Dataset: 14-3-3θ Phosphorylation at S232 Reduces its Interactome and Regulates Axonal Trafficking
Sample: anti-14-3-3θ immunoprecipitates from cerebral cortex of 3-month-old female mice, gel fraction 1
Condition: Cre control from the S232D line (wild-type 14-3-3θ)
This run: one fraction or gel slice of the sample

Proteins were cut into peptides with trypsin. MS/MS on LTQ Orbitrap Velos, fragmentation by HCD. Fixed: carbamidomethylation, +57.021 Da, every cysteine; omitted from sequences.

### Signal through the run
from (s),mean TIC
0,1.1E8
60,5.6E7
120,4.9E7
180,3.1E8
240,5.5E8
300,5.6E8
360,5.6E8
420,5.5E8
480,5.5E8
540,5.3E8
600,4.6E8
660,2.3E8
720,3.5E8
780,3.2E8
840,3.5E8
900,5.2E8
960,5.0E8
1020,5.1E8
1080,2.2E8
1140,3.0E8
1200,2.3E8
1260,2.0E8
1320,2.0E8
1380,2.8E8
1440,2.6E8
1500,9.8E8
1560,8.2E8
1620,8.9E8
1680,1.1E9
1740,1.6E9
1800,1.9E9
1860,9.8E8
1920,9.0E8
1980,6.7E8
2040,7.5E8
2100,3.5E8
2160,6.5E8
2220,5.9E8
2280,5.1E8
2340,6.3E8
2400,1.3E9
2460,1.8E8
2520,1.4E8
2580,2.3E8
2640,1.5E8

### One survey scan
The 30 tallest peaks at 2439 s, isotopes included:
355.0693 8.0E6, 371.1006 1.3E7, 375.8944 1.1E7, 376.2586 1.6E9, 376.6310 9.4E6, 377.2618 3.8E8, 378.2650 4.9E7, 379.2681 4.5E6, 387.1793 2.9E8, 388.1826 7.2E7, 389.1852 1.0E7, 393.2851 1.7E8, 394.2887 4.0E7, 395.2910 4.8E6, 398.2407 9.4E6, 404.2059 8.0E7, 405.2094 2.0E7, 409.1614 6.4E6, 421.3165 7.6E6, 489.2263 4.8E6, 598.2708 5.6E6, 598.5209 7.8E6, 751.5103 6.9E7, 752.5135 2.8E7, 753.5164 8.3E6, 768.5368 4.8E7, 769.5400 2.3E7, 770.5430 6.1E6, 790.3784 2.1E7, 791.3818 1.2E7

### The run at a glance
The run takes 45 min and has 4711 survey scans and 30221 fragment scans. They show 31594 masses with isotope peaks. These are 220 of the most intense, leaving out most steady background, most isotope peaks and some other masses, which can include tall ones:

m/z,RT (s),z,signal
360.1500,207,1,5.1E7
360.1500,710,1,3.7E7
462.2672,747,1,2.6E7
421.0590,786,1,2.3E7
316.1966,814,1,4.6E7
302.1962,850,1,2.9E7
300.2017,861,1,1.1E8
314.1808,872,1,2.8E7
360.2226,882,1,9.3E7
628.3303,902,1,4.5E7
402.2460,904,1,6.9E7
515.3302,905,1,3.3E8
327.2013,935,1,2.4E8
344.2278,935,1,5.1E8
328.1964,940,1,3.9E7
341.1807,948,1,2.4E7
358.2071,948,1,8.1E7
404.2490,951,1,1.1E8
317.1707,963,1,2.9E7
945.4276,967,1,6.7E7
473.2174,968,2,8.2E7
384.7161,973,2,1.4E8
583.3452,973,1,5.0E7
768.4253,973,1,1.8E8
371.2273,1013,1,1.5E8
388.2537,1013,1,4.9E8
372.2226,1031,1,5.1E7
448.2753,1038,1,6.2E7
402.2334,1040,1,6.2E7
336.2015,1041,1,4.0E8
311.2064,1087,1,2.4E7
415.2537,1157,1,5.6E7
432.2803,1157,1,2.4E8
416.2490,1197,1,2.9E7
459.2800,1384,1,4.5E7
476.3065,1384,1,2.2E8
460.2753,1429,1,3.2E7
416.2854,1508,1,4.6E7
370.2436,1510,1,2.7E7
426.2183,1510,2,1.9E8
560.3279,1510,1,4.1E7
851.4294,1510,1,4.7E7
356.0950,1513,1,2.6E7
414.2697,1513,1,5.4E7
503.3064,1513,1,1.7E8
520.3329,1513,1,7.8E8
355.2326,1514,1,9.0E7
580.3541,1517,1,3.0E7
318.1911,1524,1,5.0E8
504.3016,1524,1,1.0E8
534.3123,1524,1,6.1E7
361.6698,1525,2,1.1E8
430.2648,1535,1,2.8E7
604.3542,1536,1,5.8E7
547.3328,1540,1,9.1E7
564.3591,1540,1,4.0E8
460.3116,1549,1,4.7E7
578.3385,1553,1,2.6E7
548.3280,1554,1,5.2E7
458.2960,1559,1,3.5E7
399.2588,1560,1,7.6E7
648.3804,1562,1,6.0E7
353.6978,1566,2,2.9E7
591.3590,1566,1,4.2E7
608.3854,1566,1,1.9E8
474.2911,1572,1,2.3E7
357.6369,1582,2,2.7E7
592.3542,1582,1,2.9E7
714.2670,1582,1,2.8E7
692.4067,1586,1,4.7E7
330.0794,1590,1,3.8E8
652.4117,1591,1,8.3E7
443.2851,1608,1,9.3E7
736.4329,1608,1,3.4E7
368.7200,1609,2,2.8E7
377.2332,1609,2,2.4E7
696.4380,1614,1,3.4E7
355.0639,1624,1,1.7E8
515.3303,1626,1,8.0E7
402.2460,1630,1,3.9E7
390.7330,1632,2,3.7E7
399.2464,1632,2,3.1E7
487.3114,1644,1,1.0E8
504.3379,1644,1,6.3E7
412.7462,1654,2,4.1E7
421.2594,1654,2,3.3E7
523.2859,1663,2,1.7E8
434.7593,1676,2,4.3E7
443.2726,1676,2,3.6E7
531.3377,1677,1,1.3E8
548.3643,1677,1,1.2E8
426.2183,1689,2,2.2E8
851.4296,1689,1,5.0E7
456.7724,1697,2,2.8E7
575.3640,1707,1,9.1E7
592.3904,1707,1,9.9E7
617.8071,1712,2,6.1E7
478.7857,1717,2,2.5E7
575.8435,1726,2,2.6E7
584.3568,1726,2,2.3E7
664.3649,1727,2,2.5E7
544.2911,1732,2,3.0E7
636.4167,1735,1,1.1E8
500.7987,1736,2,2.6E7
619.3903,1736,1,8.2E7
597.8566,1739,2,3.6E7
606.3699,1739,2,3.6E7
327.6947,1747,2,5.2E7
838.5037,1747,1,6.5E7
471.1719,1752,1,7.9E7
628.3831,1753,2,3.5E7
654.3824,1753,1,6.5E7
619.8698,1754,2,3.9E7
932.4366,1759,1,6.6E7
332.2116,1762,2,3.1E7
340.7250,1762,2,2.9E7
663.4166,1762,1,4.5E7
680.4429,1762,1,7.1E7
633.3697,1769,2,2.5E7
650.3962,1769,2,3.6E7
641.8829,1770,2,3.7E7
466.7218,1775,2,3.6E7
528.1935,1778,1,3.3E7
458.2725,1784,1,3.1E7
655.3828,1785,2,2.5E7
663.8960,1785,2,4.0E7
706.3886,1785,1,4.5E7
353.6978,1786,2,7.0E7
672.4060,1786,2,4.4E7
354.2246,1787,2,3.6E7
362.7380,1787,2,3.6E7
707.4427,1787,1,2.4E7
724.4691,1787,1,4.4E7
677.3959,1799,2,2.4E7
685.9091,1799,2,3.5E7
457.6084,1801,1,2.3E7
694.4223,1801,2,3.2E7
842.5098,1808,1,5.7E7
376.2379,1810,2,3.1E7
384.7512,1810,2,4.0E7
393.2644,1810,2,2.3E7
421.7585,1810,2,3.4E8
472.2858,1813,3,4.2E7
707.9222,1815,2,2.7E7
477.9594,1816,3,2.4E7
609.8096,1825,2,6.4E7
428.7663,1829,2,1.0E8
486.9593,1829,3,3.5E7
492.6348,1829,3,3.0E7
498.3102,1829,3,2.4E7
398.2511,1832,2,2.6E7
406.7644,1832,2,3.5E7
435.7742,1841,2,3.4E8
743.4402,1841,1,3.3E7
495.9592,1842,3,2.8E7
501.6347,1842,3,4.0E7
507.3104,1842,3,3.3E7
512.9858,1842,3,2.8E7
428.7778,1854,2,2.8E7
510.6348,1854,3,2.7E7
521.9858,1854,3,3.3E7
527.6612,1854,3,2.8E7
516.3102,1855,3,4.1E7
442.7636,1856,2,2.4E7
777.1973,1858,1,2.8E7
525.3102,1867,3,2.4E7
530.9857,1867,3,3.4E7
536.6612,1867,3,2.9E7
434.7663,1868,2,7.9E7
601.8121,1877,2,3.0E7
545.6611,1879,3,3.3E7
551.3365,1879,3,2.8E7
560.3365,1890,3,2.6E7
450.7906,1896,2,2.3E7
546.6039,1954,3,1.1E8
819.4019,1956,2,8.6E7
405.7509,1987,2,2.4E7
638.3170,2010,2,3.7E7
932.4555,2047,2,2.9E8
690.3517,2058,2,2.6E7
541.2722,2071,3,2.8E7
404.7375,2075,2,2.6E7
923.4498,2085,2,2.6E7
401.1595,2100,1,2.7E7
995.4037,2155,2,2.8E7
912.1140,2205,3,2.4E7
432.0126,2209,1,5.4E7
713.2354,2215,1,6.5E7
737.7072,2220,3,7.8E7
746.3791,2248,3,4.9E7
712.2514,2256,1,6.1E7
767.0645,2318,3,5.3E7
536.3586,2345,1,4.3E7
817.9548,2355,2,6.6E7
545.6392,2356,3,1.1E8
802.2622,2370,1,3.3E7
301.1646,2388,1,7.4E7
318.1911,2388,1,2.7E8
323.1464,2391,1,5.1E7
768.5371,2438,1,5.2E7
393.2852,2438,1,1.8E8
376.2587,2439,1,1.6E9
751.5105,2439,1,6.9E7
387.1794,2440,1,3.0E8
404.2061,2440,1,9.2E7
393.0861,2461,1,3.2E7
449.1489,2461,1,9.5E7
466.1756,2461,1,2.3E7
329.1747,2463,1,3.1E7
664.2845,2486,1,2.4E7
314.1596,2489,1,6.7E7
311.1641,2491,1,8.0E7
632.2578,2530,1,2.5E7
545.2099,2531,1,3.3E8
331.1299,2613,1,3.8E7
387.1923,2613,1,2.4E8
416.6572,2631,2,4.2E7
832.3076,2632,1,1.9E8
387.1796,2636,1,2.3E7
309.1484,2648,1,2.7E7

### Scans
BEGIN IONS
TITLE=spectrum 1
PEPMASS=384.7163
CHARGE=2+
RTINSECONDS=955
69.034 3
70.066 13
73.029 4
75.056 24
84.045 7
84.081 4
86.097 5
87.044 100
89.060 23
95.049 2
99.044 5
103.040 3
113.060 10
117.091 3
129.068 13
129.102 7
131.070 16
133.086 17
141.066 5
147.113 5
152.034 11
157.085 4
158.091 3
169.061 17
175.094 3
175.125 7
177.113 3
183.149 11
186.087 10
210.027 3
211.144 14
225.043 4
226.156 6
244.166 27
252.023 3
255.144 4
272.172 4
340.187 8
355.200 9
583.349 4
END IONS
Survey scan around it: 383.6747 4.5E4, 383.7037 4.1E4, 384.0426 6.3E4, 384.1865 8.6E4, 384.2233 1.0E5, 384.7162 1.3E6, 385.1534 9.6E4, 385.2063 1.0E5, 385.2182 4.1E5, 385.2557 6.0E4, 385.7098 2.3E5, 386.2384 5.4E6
Possible sequences: {"GQPLEPK": "90%"}
Annotation: 70.066 immonium P | 84.045 immonium E-H2O | 84.081 immonium K-NH3 | 86.097 immonium L/I | 129.102 y1-H2O | 147.113 y1 | 158.091 a2 | 169.061 b2-NH3 | 186.087 b2 | 226.156 y2-H2O | 244.166 y2 | 255.144 a3 | 340.187 internal PLE | 355.200 y3-H2O | 583.349 y5

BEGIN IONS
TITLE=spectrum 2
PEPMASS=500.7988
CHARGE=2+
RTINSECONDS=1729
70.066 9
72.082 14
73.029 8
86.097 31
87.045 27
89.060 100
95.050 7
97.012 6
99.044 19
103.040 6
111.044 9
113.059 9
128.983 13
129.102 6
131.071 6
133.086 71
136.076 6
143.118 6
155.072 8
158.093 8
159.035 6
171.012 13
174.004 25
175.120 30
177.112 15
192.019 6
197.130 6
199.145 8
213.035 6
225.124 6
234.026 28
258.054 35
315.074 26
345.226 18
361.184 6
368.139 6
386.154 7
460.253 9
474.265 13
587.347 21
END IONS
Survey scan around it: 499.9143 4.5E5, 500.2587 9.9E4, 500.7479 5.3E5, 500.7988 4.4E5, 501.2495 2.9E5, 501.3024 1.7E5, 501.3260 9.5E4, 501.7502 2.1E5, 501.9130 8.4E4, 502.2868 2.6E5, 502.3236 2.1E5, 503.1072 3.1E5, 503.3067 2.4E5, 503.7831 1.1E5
Possible sequences: {"KERIEGLR": "99%"}
Source protein: Apelin receptor (Aplnr, Q9WV08)
Annotation: 86.097 immonium L/I | 158.093 y1-NH3 | 175.120 y1 | 345.226 y3 | 474.265 y4 | 587.347 y5

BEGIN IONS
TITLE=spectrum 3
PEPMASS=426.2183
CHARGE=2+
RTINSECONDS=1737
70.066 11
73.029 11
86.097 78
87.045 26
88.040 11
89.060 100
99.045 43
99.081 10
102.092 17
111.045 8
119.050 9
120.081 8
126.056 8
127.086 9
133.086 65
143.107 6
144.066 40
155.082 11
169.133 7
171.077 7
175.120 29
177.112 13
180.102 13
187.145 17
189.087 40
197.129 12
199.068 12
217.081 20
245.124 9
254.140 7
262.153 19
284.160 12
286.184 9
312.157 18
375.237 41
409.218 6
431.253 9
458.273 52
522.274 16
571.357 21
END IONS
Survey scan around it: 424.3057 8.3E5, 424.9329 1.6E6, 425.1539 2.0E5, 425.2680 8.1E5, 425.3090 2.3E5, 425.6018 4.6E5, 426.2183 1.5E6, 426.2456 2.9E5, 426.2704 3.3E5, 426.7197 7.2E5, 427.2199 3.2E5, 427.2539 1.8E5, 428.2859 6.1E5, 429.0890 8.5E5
Possible sequences: {"DTLM[Oxidation]ISR": "99%"}
Annotation: 86.097 immonium L/I | 88.040 a1 | 175.120 y1 | 189.087 a2 | 199.068 b2-H2O | 217.081 b2 | 245.124 y2-NH3 | 262.153 y2 | 312.157 b3-H2O | 375.237 y3 | 458.273 y4-CH4SO | 522.274 y4 | 571.357 y5-CH4SO

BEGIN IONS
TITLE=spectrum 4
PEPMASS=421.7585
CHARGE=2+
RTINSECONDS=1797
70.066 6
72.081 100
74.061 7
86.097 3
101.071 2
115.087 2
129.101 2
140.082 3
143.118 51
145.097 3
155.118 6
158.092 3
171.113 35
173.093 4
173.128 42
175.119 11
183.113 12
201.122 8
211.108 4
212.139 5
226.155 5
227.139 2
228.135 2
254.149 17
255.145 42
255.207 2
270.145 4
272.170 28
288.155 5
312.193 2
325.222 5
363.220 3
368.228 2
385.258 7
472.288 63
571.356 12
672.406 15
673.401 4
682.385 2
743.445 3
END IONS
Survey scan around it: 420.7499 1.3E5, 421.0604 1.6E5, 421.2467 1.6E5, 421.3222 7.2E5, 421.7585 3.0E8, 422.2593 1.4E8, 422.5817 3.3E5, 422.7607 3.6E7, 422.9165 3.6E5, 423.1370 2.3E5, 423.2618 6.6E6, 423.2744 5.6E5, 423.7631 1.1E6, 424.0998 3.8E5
Possible sequences: {"VATVSLPR": "99%"}
Source protein: Trypsin (P00761, Sus scrofa), a common contaminant
Annotation: 70.066 immonium P | 72.081 immonium V | 74.061 immonium T | 86.097 immonium L/I | 143.118 a2 | 145.097 internal AT-CO | 158.092 y1-NH3 | 171.113 b2 | 173.093 internal AT | 173.128 internal TV-CO | 175.119 y1 | 183.113 internal TV-H2O | 201.122 internal TV | 228.135 y4-NH3++ | 254.149 b3-H2O | 255.145 y2-NH3 | 270.145 internal TVS-H2O | 272.170 y2 | 288.155 internal TVS | 363.220 y7-H2O++ | 368.228 y3-NH3 | 385.258 y3 | 472.288 y4 | 672.406 y6 | 743.445 y7

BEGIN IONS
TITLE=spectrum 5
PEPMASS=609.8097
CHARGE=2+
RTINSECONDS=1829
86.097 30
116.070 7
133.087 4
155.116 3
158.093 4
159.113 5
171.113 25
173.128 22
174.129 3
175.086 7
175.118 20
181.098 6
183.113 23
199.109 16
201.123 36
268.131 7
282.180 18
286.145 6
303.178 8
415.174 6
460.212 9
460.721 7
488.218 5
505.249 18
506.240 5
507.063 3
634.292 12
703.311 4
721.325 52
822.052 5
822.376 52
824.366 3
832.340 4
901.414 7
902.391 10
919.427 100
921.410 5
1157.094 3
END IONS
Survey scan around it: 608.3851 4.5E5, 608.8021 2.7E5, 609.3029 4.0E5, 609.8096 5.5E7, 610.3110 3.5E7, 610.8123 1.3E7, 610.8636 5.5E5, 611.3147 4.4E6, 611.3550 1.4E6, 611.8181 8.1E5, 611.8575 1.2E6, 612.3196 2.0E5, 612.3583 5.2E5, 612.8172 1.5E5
Possible sequences: {"LSVPTSEW[Oxidation]QR": "90%"}
Annotation: 86.097 immonium L/I | 158.093 y1-NH3 | 171.113 internal PT-CO | 173.128 a2 | 174.129 a2 isotope | 175.118 y1 | 181.098 internal PT-H2O | 183.113 b2-H2O | 199.109 internal PT | 201.123 b2 | 282.180 b3-H2O | 303.178 y2 | 460.212 y7++ | 488.218 y3-NH3 | 505.249 y3 | 634.292 y4 | 703.311 y5-H2O | 721.325 y5 | 822.376 y6 | 901.414 y7-H2O | 902.391 y7-NH3 | 919.427 y7

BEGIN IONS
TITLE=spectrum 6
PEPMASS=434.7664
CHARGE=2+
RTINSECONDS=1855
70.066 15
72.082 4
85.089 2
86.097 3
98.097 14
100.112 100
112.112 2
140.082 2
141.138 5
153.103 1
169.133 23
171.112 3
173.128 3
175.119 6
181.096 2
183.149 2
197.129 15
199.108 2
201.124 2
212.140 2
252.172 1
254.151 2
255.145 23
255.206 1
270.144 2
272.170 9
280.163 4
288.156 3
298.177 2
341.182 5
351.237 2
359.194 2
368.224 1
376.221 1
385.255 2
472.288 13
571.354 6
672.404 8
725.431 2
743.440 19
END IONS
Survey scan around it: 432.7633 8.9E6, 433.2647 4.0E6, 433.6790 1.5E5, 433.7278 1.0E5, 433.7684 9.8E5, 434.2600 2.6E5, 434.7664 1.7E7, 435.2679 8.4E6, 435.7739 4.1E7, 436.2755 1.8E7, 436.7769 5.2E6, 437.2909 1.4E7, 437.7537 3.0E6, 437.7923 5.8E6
Possible sequences: {"LSPVISPR": "95%"}
Source protein: Phosphodiesterase (Pde4d, F6QFD1)
Annotation: 70.066 immonium P | 72.082 immonium V | 86.097 immonium L/I | 173.128 a2 | 175.119 y1 | 201.124 b2 | 255.145 y2-NH3 | 272.170 y2 | 280.163 b3-H2O | 298.177 b3 | 472.288 y4 | 571.354 y5

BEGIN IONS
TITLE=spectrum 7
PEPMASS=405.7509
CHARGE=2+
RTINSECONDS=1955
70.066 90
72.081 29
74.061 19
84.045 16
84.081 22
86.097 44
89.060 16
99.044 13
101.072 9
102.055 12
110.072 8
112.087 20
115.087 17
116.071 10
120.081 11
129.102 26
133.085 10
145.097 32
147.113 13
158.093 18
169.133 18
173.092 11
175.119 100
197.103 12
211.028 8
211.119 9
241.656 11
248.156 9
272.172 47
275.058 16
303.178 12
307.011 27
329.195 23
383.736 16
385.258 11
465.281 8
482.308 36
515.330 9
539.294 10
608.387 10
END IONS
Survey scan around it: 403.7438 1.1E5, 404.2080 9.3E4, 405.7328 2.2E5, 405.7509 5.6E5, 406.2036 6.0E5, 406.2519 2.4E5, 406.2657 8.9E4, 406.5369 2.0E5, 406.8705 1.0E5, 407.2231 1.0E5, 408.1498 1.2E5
Possible sequences: {"TARPPLR": "85%"}
Annotation: 70.066 immonium P | 74.061 a1 | 86.097 immonium L/I | 112.087 immonium R-NH3 | 145.097 a2 | 158.093 y1-NH3 | 173.092 b2 | 175.119 y1 | 241.656 y4++ | 329.195 b3 | 385.258 y3 | 465.281 y4-NH3 | 482.308 y4

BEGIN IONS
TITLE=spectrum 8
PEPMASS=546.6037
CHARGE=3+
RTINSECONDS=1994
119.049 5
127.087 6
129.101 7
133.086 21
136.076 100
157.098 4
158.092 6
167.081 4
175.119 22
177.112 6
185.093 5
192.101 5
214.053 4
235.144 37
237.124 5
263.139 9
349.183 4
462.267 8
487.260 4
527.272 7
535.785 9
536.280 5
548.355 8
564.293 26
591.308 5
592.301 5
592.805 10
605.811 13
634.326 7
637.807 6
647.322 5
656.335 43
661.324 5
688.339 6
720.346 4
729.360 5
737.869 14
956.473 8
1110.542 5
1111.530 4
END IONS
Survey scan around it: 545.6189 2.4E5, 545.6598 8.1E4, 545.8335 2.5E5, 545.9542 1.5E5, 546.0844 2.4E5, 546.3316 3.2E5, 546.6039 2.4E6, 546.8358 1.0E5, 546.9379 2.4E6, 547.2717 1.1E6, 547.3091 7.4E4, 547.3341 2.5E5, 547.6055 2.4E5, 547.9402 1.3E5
Possible sequences: {"VYTM[Oxidation]GPPREELSSR": "99%"}
Annotation: 136.076 immonium Y | 158.092 y1-NH3 | 175.119 y1 | 235.144 a2 | 263.139 b2 | 349.183 y3 | 462.267 y4 | 487.260 y8++ | 527.272 y9-NH3++ | 535.785 y9++ | 564.293 y10++ | 591.308 y5 | 605.811 y11-CH4SO++ | 637.807 y11++ | 656.335 y12-CH4SO++ | 688.339 y12++ | 720.346 y6 | 956.473 y8-NH3 | 1110.542 y10-NH3

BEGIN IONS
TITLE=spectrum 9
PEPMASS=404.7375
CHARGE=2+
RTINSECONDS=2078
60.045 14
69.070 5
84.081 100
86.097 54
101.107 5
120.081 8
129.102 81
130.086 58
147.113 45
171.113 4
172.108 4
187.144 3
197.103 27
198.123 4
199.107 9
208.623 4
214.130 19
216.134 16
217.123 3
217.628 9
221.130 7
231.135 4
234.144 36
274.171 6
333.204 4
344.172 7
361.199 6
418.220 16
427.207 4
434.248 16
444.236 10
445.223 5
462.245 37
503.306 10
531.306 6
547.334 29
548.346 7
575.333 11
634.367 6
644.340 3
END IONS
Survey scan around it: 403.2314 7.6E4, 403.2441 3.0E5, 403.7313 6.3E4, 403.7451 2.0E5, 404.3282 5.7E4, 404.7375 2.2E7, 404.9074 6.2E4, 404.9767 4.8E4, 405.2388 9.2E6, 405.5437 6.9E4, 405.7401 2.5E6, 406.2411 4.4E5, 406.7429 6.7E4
Possible sequences: {"GRFTISK": "99%"}
Annotation: 60.045 immonium S | 84.081 immonium K-NH3 | 86.097 immonium L/I | 101.107 immonium K | 120.081 immonium F | 129.102 y1-H2O | 130.086 y1-NH3 | 147.113 y1 | 197.103 b2-NH3 | 214.130 b2 | 216.134 y2-H2O | 234.144 y2 | 333.204 a3 | 344.172 b3-NH3 | 361.199 b3 | 434.248 a4 | 444.236 b4-H2O | 445.223 b4-NH3 | 462.245 b4 | 547.334 a5 | 575.333 b5

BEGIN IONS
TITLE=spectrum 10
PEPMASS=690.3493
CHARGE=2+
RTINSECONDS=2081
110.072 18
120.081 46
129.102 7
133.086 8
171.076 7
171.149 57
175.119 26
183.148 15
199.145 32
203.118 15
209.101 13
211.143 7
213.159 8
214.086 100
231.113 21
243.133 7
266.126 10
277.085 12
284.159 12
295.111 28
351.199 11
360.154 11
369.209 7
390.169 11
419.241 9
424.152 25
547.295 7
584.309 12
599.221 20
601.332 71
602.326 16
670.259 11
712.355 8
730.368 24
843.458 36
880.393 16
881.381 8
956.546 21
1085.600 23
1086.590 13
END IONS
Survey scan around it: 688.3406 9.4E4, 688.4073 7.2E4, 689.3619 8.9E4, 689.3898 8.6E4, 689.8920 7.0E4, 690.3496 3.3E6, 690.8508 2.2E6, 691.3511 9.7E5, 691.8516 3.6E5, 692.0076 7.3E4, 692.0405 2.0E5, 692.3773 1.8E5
Possible sequences: {"FM[Oxidation]ELLEPLSER": "99%"}
Source protein: Spectrin beta chain, non-erythrocytic 1 (Sptbn1, Q62261)
Annotation: 120.081 immonium F | 175.119 y1 | 231.113 b2-CH4SO | 295.111 b2 | 360.154 b3-CH4SO | 390.169 internal M[Oxidation]EL | 424.152 b3 | 584.309 y5-NH3 | 601.332 y5 | 712.355 y6-H2O | 730.368 y6 | 843.458 y7 | 956.546 y8 | 1085.600 y9

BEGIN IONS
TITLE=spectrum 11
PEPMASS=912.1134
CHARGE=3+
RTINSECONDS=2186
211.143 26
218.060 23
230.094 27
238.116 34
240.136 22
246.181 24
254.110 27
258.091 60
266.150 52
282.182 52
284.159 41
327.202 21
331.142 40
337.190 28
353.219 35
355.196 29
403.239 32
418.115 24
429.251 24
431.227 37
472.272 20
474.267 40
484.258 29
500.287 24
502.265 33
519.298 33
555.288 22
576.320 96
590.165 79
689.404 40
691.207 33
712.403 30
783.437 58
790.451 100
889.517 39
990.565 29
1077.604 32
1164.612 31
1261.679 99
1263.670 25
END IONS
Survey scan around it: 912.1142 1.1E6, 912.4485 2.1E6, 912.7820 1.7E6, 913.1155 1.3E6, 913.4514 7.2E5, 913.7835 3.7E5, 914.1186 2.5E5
Possible sequences: {"APSVFPLAPCCGDTPSSTVTLGCLVK": "99%"}
Annotation: 211.143 internal PL | 218.060 internal CG | 230.094 internal PC-CO | 238.116 b3-H2O | 246.181 y2 | 258.091 internal PC | 266.150 internal PSV-H2O | 282.182 internal PLA | 284.159 internal PSV | 327.202 a4 | 331.142 internal LGC | 337.190 b4-H2O | 355.196 b4 | 429.251 internal FPLA | 431.227 internal PSVF | 474.267 a5 | 484.258 b5-H2O | 502.265 b5 | 519.298 y4 | 576.320 y5 | 590.165 internal PCCGD | 689.404 y6 | 712.403 b7 | 783.437 b8 | 790.451 y7 | 889.517 y8 | 990.565 y9 | 1077.604 y10 | 1164.612 y11 | 1261.679 y12

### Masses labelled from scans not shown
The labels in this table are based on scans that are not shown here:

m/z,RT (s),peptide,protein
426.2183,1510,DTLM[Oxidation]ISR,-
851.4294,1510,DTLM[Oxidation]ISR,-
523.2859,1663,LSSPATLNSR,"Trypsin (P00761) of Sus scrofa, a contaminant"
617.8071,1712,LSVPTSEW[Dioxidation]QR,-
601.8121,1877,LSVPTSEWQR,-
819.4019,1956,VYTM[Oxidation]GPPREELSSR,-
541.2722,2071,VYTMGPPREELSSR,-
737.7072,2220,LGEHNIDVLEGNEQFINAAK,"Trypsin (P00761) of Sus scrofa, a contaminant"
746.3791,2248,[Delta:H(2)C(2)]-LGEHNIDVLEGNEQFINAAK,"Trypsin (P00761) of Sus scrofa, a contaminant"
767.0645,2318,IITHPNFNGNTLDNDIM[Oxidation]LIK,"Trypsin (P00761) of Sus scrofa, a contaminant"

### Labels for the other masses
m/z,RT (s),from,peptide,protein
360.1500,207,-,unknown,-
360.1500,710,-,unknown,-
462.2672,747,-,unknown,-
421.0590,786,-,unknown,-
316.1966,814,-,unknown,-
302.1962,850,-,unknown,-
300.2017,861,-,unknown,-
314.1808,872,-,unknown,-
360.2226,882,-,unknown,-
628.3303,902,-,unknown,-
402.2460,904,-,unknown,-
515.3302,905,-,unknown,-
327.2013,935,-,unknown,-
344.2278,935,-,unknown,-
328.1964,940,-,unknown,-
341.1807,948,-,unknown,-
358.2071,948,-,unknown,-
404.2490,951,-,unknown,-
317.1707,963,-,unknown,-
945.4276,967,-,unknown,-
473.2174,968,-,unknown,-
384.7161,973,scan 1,GQPLEPK,-
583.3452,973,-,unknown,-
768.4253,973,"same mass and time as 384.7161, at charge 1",GQPLEPK,-
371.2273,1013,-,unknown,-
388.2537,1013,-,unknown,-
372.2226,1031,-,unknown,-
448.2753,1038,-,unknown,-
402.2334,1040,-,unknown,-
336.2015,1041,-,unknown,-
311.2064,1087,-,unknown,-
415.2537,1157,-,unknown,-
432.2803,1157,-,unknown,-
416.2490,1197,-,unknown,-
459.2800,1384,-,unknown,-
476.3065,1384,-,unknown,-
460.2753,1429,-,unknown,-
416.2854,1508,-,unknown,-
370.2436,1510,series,"probably an ethoxylated polymer, in a series with steps of C2H4O",-
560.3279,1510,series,"probably an ethoxylated polymer, in a series with steps of C2H4O",-
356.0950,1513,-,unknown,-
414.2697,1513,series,"probably an ethoxylated polymer, in a series with steps of C2H4O",-
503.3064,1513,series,"probably an ethoxylated polymer, in a series with steps of C2H4O",-
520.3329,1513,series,"probably an ethoxylated polymer, in a series with steps of C2H4O",-
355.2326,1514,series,"probably an ethoxylated polymer, in a series with steps of C2H4O",-
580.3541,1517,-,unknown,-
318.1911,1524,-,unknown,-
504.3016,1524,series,"probably an ethoxylated polymer, in a series with steps of C2H4O",-
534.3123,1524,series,"probably an ethoxylated polymer, in a series with steps of C2H4O",-
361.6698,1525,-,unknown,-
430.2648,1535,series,"probably an ethoxylated polymer, in a series with steps of C2H4O",-
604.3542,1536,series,"probably an ethoxylated polymer, in a series with steps of C2H4O",-
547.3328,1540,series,"probably an ethoxylated polymer, in a series with steps of C2H4O",-
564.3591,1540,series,"probably an ethoxylated polymer, in a series with steps of C2H4O",-
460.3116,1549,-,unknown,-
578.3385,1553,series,"probably an ethoxylated polymer, in a series with steps of C2H4O",-
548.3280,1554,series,"probably an ethoxylated polymer, in a series with steps of C2H4O",-
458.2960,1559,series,"probably an ethoxylated polymer, in a series with steps of C2H4O",-
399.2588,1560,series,"probably an ethoxylated polymer, in a series with steps of C2H4O",-
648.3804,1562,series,"probably an ethoxylated polymer, in a series with steps of C2H4O",-
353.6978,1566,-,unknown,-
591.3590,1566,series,"probably an ethoxylated polymer, in a series with steps of C2H4O",-
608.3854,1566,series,"probably an ethoxylated polymer, in a series with steps of C2H4O",-
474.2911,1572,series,"probably an ethoxylated polymer, in a series with steps of C2H4O",-
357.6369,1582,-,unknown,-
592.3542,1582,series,"probably an ethoxylated polymer, in a series with steps of C2H4O",-
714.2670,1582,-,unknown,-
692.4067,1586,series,"probably an ethoxylated polymer, in a series with steps of C2H4O",-
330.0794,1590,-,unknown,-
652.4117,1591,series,"probably an ethoxylated polymer, in a series with steps of C2H4O",-
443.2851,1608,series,"probably an ethoxylated polymer, in a series with steps of C2H4O",-
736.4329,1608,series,"probably an ethoxylated polymer, in a series with steps of C2H4O",-
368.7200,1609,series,"probably an ethoxylated polymer, in a series with steps of C2H4O",-
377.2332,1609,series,"probably an ethoxylated polymer, in a series with steps of C2H4O",-
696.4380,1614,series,"probably an ethoxylated polymer, in a series with steps of C2H4O",-
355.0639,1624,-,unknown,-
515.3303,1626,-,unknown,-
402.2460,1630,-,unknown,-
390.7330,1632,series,"probably an ethoxylated polymer, in a series with steps of C2H4O",-
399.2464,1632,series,"probably an ethoxylated polymer, in a series with steps of C2H4O",-
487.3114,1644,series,"probably an ethoxylated polymer, in a series with steps of C2H4O",-
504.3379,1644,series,"probably an ethoxylated polymer, in a series with steps of C2H4O",-
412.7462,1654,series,"probably an ethoxylated polymer, in a series with steps of C2H4O",-
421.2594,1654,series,"probably an ethoxylated polymer, in a series with steps of C2H4O",-
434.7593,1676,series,"probably an ethoxylated polymer, in a series with steps of C2H4O",-
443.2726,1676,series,"probably an ethoxylated polymer, in a series with steps of C2H4O",-
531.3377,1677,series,"probably an ethoxylated polymer, in a series with steps of C2H4O",-
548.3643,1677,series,"probably an ethoxylated polymer, in a series with steps of C2H4O",-
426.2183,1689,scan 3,DTLM[Oxidation]ISR,-
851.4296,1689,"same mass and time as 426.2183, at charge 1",DTLM[Oxidation]ISR,-
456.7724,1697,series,"probably an ethoxylated polymer, in a series with steps of C2H4O",-
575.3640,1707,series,"probably an ethoxylated polymer, in a series with steps of C2H4O",-
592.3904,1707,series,"probably an ethoxylated polymer, in a series with steps of C2H4O",-
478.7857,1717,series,"probably an ethoxylated polymer, in a series with steps of C2H4O",-
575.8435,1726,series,"probably an ethoxylated polymer, in a series with steps of C2H4O",-
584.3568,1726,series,"probably an ethoxylated polymer, in a series with steps of C2H4O",-
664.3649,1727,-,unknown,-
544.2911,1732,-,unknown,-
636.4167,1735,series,"probably an ethoxylated polymer, in a series with steps of C2H4O",-
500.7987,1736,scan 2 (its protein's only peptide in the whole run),KERIEGLR,Aplnr (rests on one peptide)
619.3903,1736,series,"probably an ethoxylated polymer, in a series with steps of C2H4O",-
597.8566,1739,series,"probably an ethoxylated polymer, in a series with steps of C2H4O",-
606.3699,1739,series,"probably an ethoxylated polymer, in a series with steps of C2H4O",-
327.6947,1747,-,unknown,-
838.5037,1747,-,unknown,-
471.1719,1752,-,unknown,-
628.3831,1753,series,"probably an ethoxylated polymer, in a series with steps of C2H4O",-
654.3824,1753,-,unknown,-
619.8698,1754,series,"probably an ethoxylated polymer, in a series with steps of C2H4O",-
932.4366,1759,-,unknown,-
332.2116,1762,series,"probably an ethoxylated polymer, in a series with steps of C2H4O",-
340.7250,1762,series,"probably an ethoxylated polymer, in a series with steps of C2H4O",-
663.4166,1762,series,"probably an ethoxylated polymer, in a series with steps of C2H4O",-
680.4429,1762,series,"probably an ethoxylated polymer, in a series with steps of C2H4O",-
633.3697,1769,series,"probably an ethoxylated polymer, in a series with steps of C2H4O",-
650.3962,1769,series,"probably an ethoxylated polymer, in a series with steps of C2H4O",-
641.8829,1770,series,"probably an ethoxylated polymer, in a series with steps of C2H4O",-
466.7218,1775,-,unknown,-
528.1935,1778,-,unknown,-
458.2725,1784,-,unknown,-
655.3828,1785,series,"probably an ethoxylated polymer, in a series with steps of C2H4O",-
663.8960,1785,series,"probably an ethoxylated polymer, in a series with steps of C2H4O",-
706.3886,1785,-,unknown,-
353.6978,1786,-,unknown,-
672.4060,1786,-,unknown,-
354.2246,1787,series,"probably an ethoxylated polymer, in a series with steps of C2H4O",-
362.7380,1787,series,"probably an ethoxylated polymer, in a series with steps of C2H4O",-
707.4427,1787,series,"probably an ethoxylated polymer, in a series with steps of C2H4O",-
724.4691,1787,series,"probably an ethoxylated polymer, in a series with steps of C2H4O",-
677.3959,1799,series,"probably an ethoxylated polymer, in a series with steps of C2H4O",-
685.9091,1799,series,"probably an ethoxylated polymer, in a series with steps of C2H4O",-
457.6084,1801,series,"probably an ethoxylated polymer, in a series with steps of C2H4O",-
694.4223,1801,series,"probably an ethoxylated polymer, in a series with steps of C2H4O",-
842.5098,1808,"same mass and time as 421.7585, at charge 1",VATVSLPR,"Trypsin (P00761) of Sus scrofa, a contaminant"
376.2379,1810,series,"probably an ethoxylated polymer, in a series with steps of C2H4O",-
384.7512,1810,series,"probably an ethoxylated polymer, in a series with steps of C2H4O",-
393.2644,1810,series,"probably an ethoxylated polymer, in a series with steps of C2H4O",-
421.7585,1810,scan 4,VATVSLPR,"Trypsin (P00761) of Sus scrofa, a contaminant"
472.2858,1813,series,"probably an ethoxylated polymer, in a series with steps of C2H4O",-
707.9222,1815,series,"probably an ethoxylated polymer, in a series with steps of C2H4O",-
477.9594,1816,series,"probably an ethoxylated polymer, in a series with steps of C2H4O",-
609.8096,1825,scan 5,LSVPTSEW[Oxidation]QR,-
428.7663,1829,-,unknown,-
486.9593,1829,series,"probably an ethoxylated polymer, in a series with steps of C2H4O",-
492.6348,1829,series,"probably an ethoxylated polymer, in a series with steps of C2H4O",-
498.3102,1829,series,"probably an ethoxylated polymer, in a series with steps of C2H4O",-
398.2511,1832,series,"probably an ethoxylated polymer, in a series with steps of C2H4O",-
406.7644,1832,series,"probably an ethoxylated polymer, in a series with steps of C2H4O",-
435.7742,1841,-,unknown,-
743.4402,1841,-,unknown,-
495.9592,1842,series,"probably an ethoxylated polymer, in a series with steps of C2H4O",-
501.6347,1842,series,"probably an ethoxylated polymer, in a series with steps of C2H4O",-
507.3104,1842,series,"probably an ethoxylated polymer, in a series with steps of C2H4O",-
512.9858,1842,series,"probably an ethoxylated polymer, in a series with steps of C2H4O",-
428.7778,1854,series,"probably an ethoxylated polymer, in a series with steps of C2H4O",-
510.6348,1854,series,"probably an ethoxylated polymer, in a series with steps of C2H4O",-
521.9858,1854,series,"probably an ethoxylated polymer, in a series with steps of C2H4O",-
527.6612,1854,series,"probably an ethoxylated polymer, in a series with steps of C2H4O",-
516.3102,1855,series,"probably an ethoxylated polymer, in a series with steps of C2H4O",-
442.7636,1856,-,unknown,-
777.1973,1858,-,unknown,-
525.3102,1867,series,"probably an ethoxylated polymer, in a series with steps of C2H4O",-
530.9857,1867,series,"probably an ethoxylated polymer, in a series with steps of C2H4O",-
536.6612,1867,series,"probably an ethoxylated polymer, in a series with steps of C2H4O",-
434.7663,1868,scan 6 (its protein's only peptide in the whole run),LSPVISPR,Pde4d (rests on one peptide)
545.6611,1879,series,"probably an ethoxylated polymer, in a series with steps of C2H4O",-
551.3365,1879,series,"probably an ethoxylated polymer, in a series with steps of C2H4O",-
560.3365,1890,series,"probably an ethoxylated polymer, in a series with steps of C2H4O",-
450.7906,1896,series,"probably an ethoxylated polymer, in a series with steps of C2H4O",-
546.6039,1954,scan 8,VYTM[Oxidation]GPPREELSSR,-
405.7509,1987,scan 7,TARPPLR,-
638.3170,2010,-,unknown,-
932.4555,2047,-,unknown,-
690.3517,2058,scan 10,FM[Oxidation]ELLEPLSER,Sptbn1
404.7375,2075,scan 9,GRFTISK,-
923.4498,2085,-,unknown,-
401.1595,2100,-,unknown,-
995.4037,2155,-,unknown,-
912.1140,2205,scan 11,APSVFPLAPCCGDTPSSTVTLGCLVK,-
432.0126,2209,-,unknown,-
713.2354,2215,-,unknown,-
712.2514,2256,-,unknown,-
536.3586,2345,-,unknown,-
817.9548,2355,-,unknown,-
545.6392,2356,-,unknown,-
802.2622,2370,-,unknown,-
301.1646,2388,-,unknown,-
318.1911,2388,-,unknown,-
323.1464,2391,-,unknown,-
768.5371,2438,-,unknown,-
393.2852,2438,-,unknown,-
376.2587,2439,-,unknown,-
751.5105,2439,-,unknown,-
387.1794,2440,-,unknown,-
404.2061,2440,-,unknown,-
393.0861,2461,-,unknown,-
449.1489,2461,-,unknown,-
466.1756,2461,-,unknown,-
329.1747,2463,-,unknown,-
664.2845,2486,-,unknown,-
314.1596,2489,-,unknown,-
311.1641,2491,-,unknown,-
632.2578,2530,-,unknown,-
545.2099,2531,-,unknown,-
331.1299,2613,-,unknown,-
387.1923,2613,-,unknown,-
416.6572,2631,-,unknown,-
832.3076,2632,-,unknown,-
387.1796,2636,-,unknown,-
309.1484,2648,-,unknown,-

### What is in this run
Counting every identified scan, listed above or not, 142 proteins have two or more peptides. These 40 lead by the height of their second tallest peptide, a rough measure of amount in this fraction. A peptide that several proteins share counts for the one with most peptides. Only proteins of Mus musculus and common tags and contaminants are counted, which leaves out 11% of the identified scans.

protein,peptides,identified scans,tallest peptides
"Trypsin (P00761, Sus scrofa), a common contaminant",21,131,3.4E8 1.7E8 7.8E7
"Sodium/potassium-transporting ATPase subunit alpha-3 (Atp1a3, Q6PIC6)",31,113,9.7E6 7.1E6 3.9E6
"Keratin, type II cytoskeletal 1 (KRT1, P04264, Homo sapiens), a common contaminant",27,78,7.4E6 6.4E6 6.3E6
"Myosin-10 (Myh10, Q61879)",89,297,5.7E6 5.3E6 4.0E6
"Spectrin beta chain, non-erythrocytic 1 (Sptbn1, Q62261)",62,152,2.6E7 5.2E6 2.7E6
"Spectrin alpha chain, non-erythrocytic 1 (Sptan1, P16546)",91,240,4.8E6 4.6E6 4.4E6
"Calcium/calmodulin-dependent protein kinase type II subunit alpha (Camk2a, P11798)",15,63,5.0E6 4.6E6 3.7E6
"Leucine-rich glioma-inactivated protein 1 (Lgi1, Q9JIA1)",12,30,5.0E6 4.6E6 3.4E6
"14-3-3 protein theta (Ywhaq, P68254)",9,26,5.0E6 4.5E6 2.6E6
"SRC kinase signaling inhibitor 1 (Srcin1, Q9QWI6)",63,204,4.0E6 3.6E6 3.1E6
"Clathrin heavy chain 1 (Cltc, Q68FD5)",26,58,3.7E6 3.5E6 2.6E6
"Disintegrin and metalloproteinase domain-containing protein 22 (Adam22, Q9R1V6)",19,60,4.0E6 3.2E6 2.8E6
"Heat shock cognate 71 kDa protein (Hspa8, P63017)",24,83,4.6E6 3.1E6 2.7E6
"Unconventional myosin-Va (Myo5a, Q99104)",24,56,7.4E6 2.8E6 2.2E6
"Ras/Rap GTPase-activating protein SynGAP (Syngap1, F6SEU4)",24,59,2.7E6 2.6E6 2.0E6
"Keratin, type I cytoskeletal 9 (KRT9, P35527, Homo sapiens), a common contaminant",15,42,2.7E6 2.5E6 2.2E6
"Immunoglobulin heavy constant gamma 2B (Ighg2b, P01867)",8,17,3.7E6 2.5E6 2.5E6
"Neurofilament light polypeptide (Nefl, P08551)",22,43,2.5E6 2.4E6 1.4E6
"Spectrin beta chain (Sptbn2, Q68FG2)",27,58,2.5E6 2.3E6 1.4E6
"Keratin, type I cytoskeletal 10 (KRT10, P13645, Homo sapiens), a common contaminant",16,45,2.7E6 2.3E6 2.3E6
"Alpha-actinin-1 (Actn1, Q7TPR4)",25,90,5.0E6 2.2E6 2.0E6
"Dihydropyrimidinase-related protein 2 (Dpysl2, O08553)",20,63,2.1E6 2.1E6 1.7E6
"Neurofilament medium polypeptide (Nefm, P08553)",16,36,2.3E6 2.0E6 1.9E6
"Sodium/potassium-transporting ATPase subunit alpha-1 (Atp1a1, Q8VDN2)",5,7,2.4E6 2.0E6 8.6E5
"Microtubule-associated protein 2 (Map2, P20357)",8,20,2.1E6 1.7E6 9.8E5
"Serine/threonine-protein kinase MARK1 (Mark1, Q8VHJ5)",16,35,2.4E6 1.6E6 1.3E6
"Actin, cytoplasmic 2 (Actg1, P63260)",10,27,2.2E6 1.6E6 1.5E6
"Disks large homolog 4 (Dlg4, Q62108)",22,45,2.3E6 1.5E6 1.4E6
"Keratin, type II cytoskeletal 2 epidermal (KRT2, P35908, Homo sapiens), a common contaminant",12,25,2.4E6 1.5E6 1.3E6
"Potassium/sodium hyperpolarization-activated cyclic nucleotide-gated channel 2 (Hcn2, O88703)",9,22,2.0E6 1.5E6 1.3E6
"Cytoplasmic FMR1-interacting protein 2 (Cyfip2, Q5SQX6)",8,17,1.6E6 1.5E6 9.9E5
"Catenin beta-1 (Ctnnb1, Q02248)",6,16,1.7E6 1.5E6 7.8E5
"IQ motif and SEC7 domain-containing protein 1 (Iqsec1, Q8R0S2)",9,15,1.8E6 1.5E6 1.3E6
"14-3-3 protein zeta/delta (Ywhaz, P63101)",6,13,1.9E6 1.5E6 1.3E6
"Tubulin alpha-1A chain (Tuba1a, P68369) (or a close relative)",6,11,2.6E6 1.5E6 9.6E5
"Ankyrin-2 (Ank2, Q8C8R3)",14,28,1.6E6 1.4E6 8.7E5
"Drebrin (Dbn1, Q9QXS6)",5,13,1.5E6 1.3E6 8.1E5
"Myelin proteolipid protein (Plp1, P60202)",2,9,2.1E6 1.3E6
"Calcium/calmodulin-dependent protein kinase type II subunit beta (Camk2b, P28652)",6,17,1.8E6 1.2E6 1.0E6
"Excitatory amino acid transporter 2 (Slc1a2, P43006)",4,16,1.6E6 1.2E6 1.1E6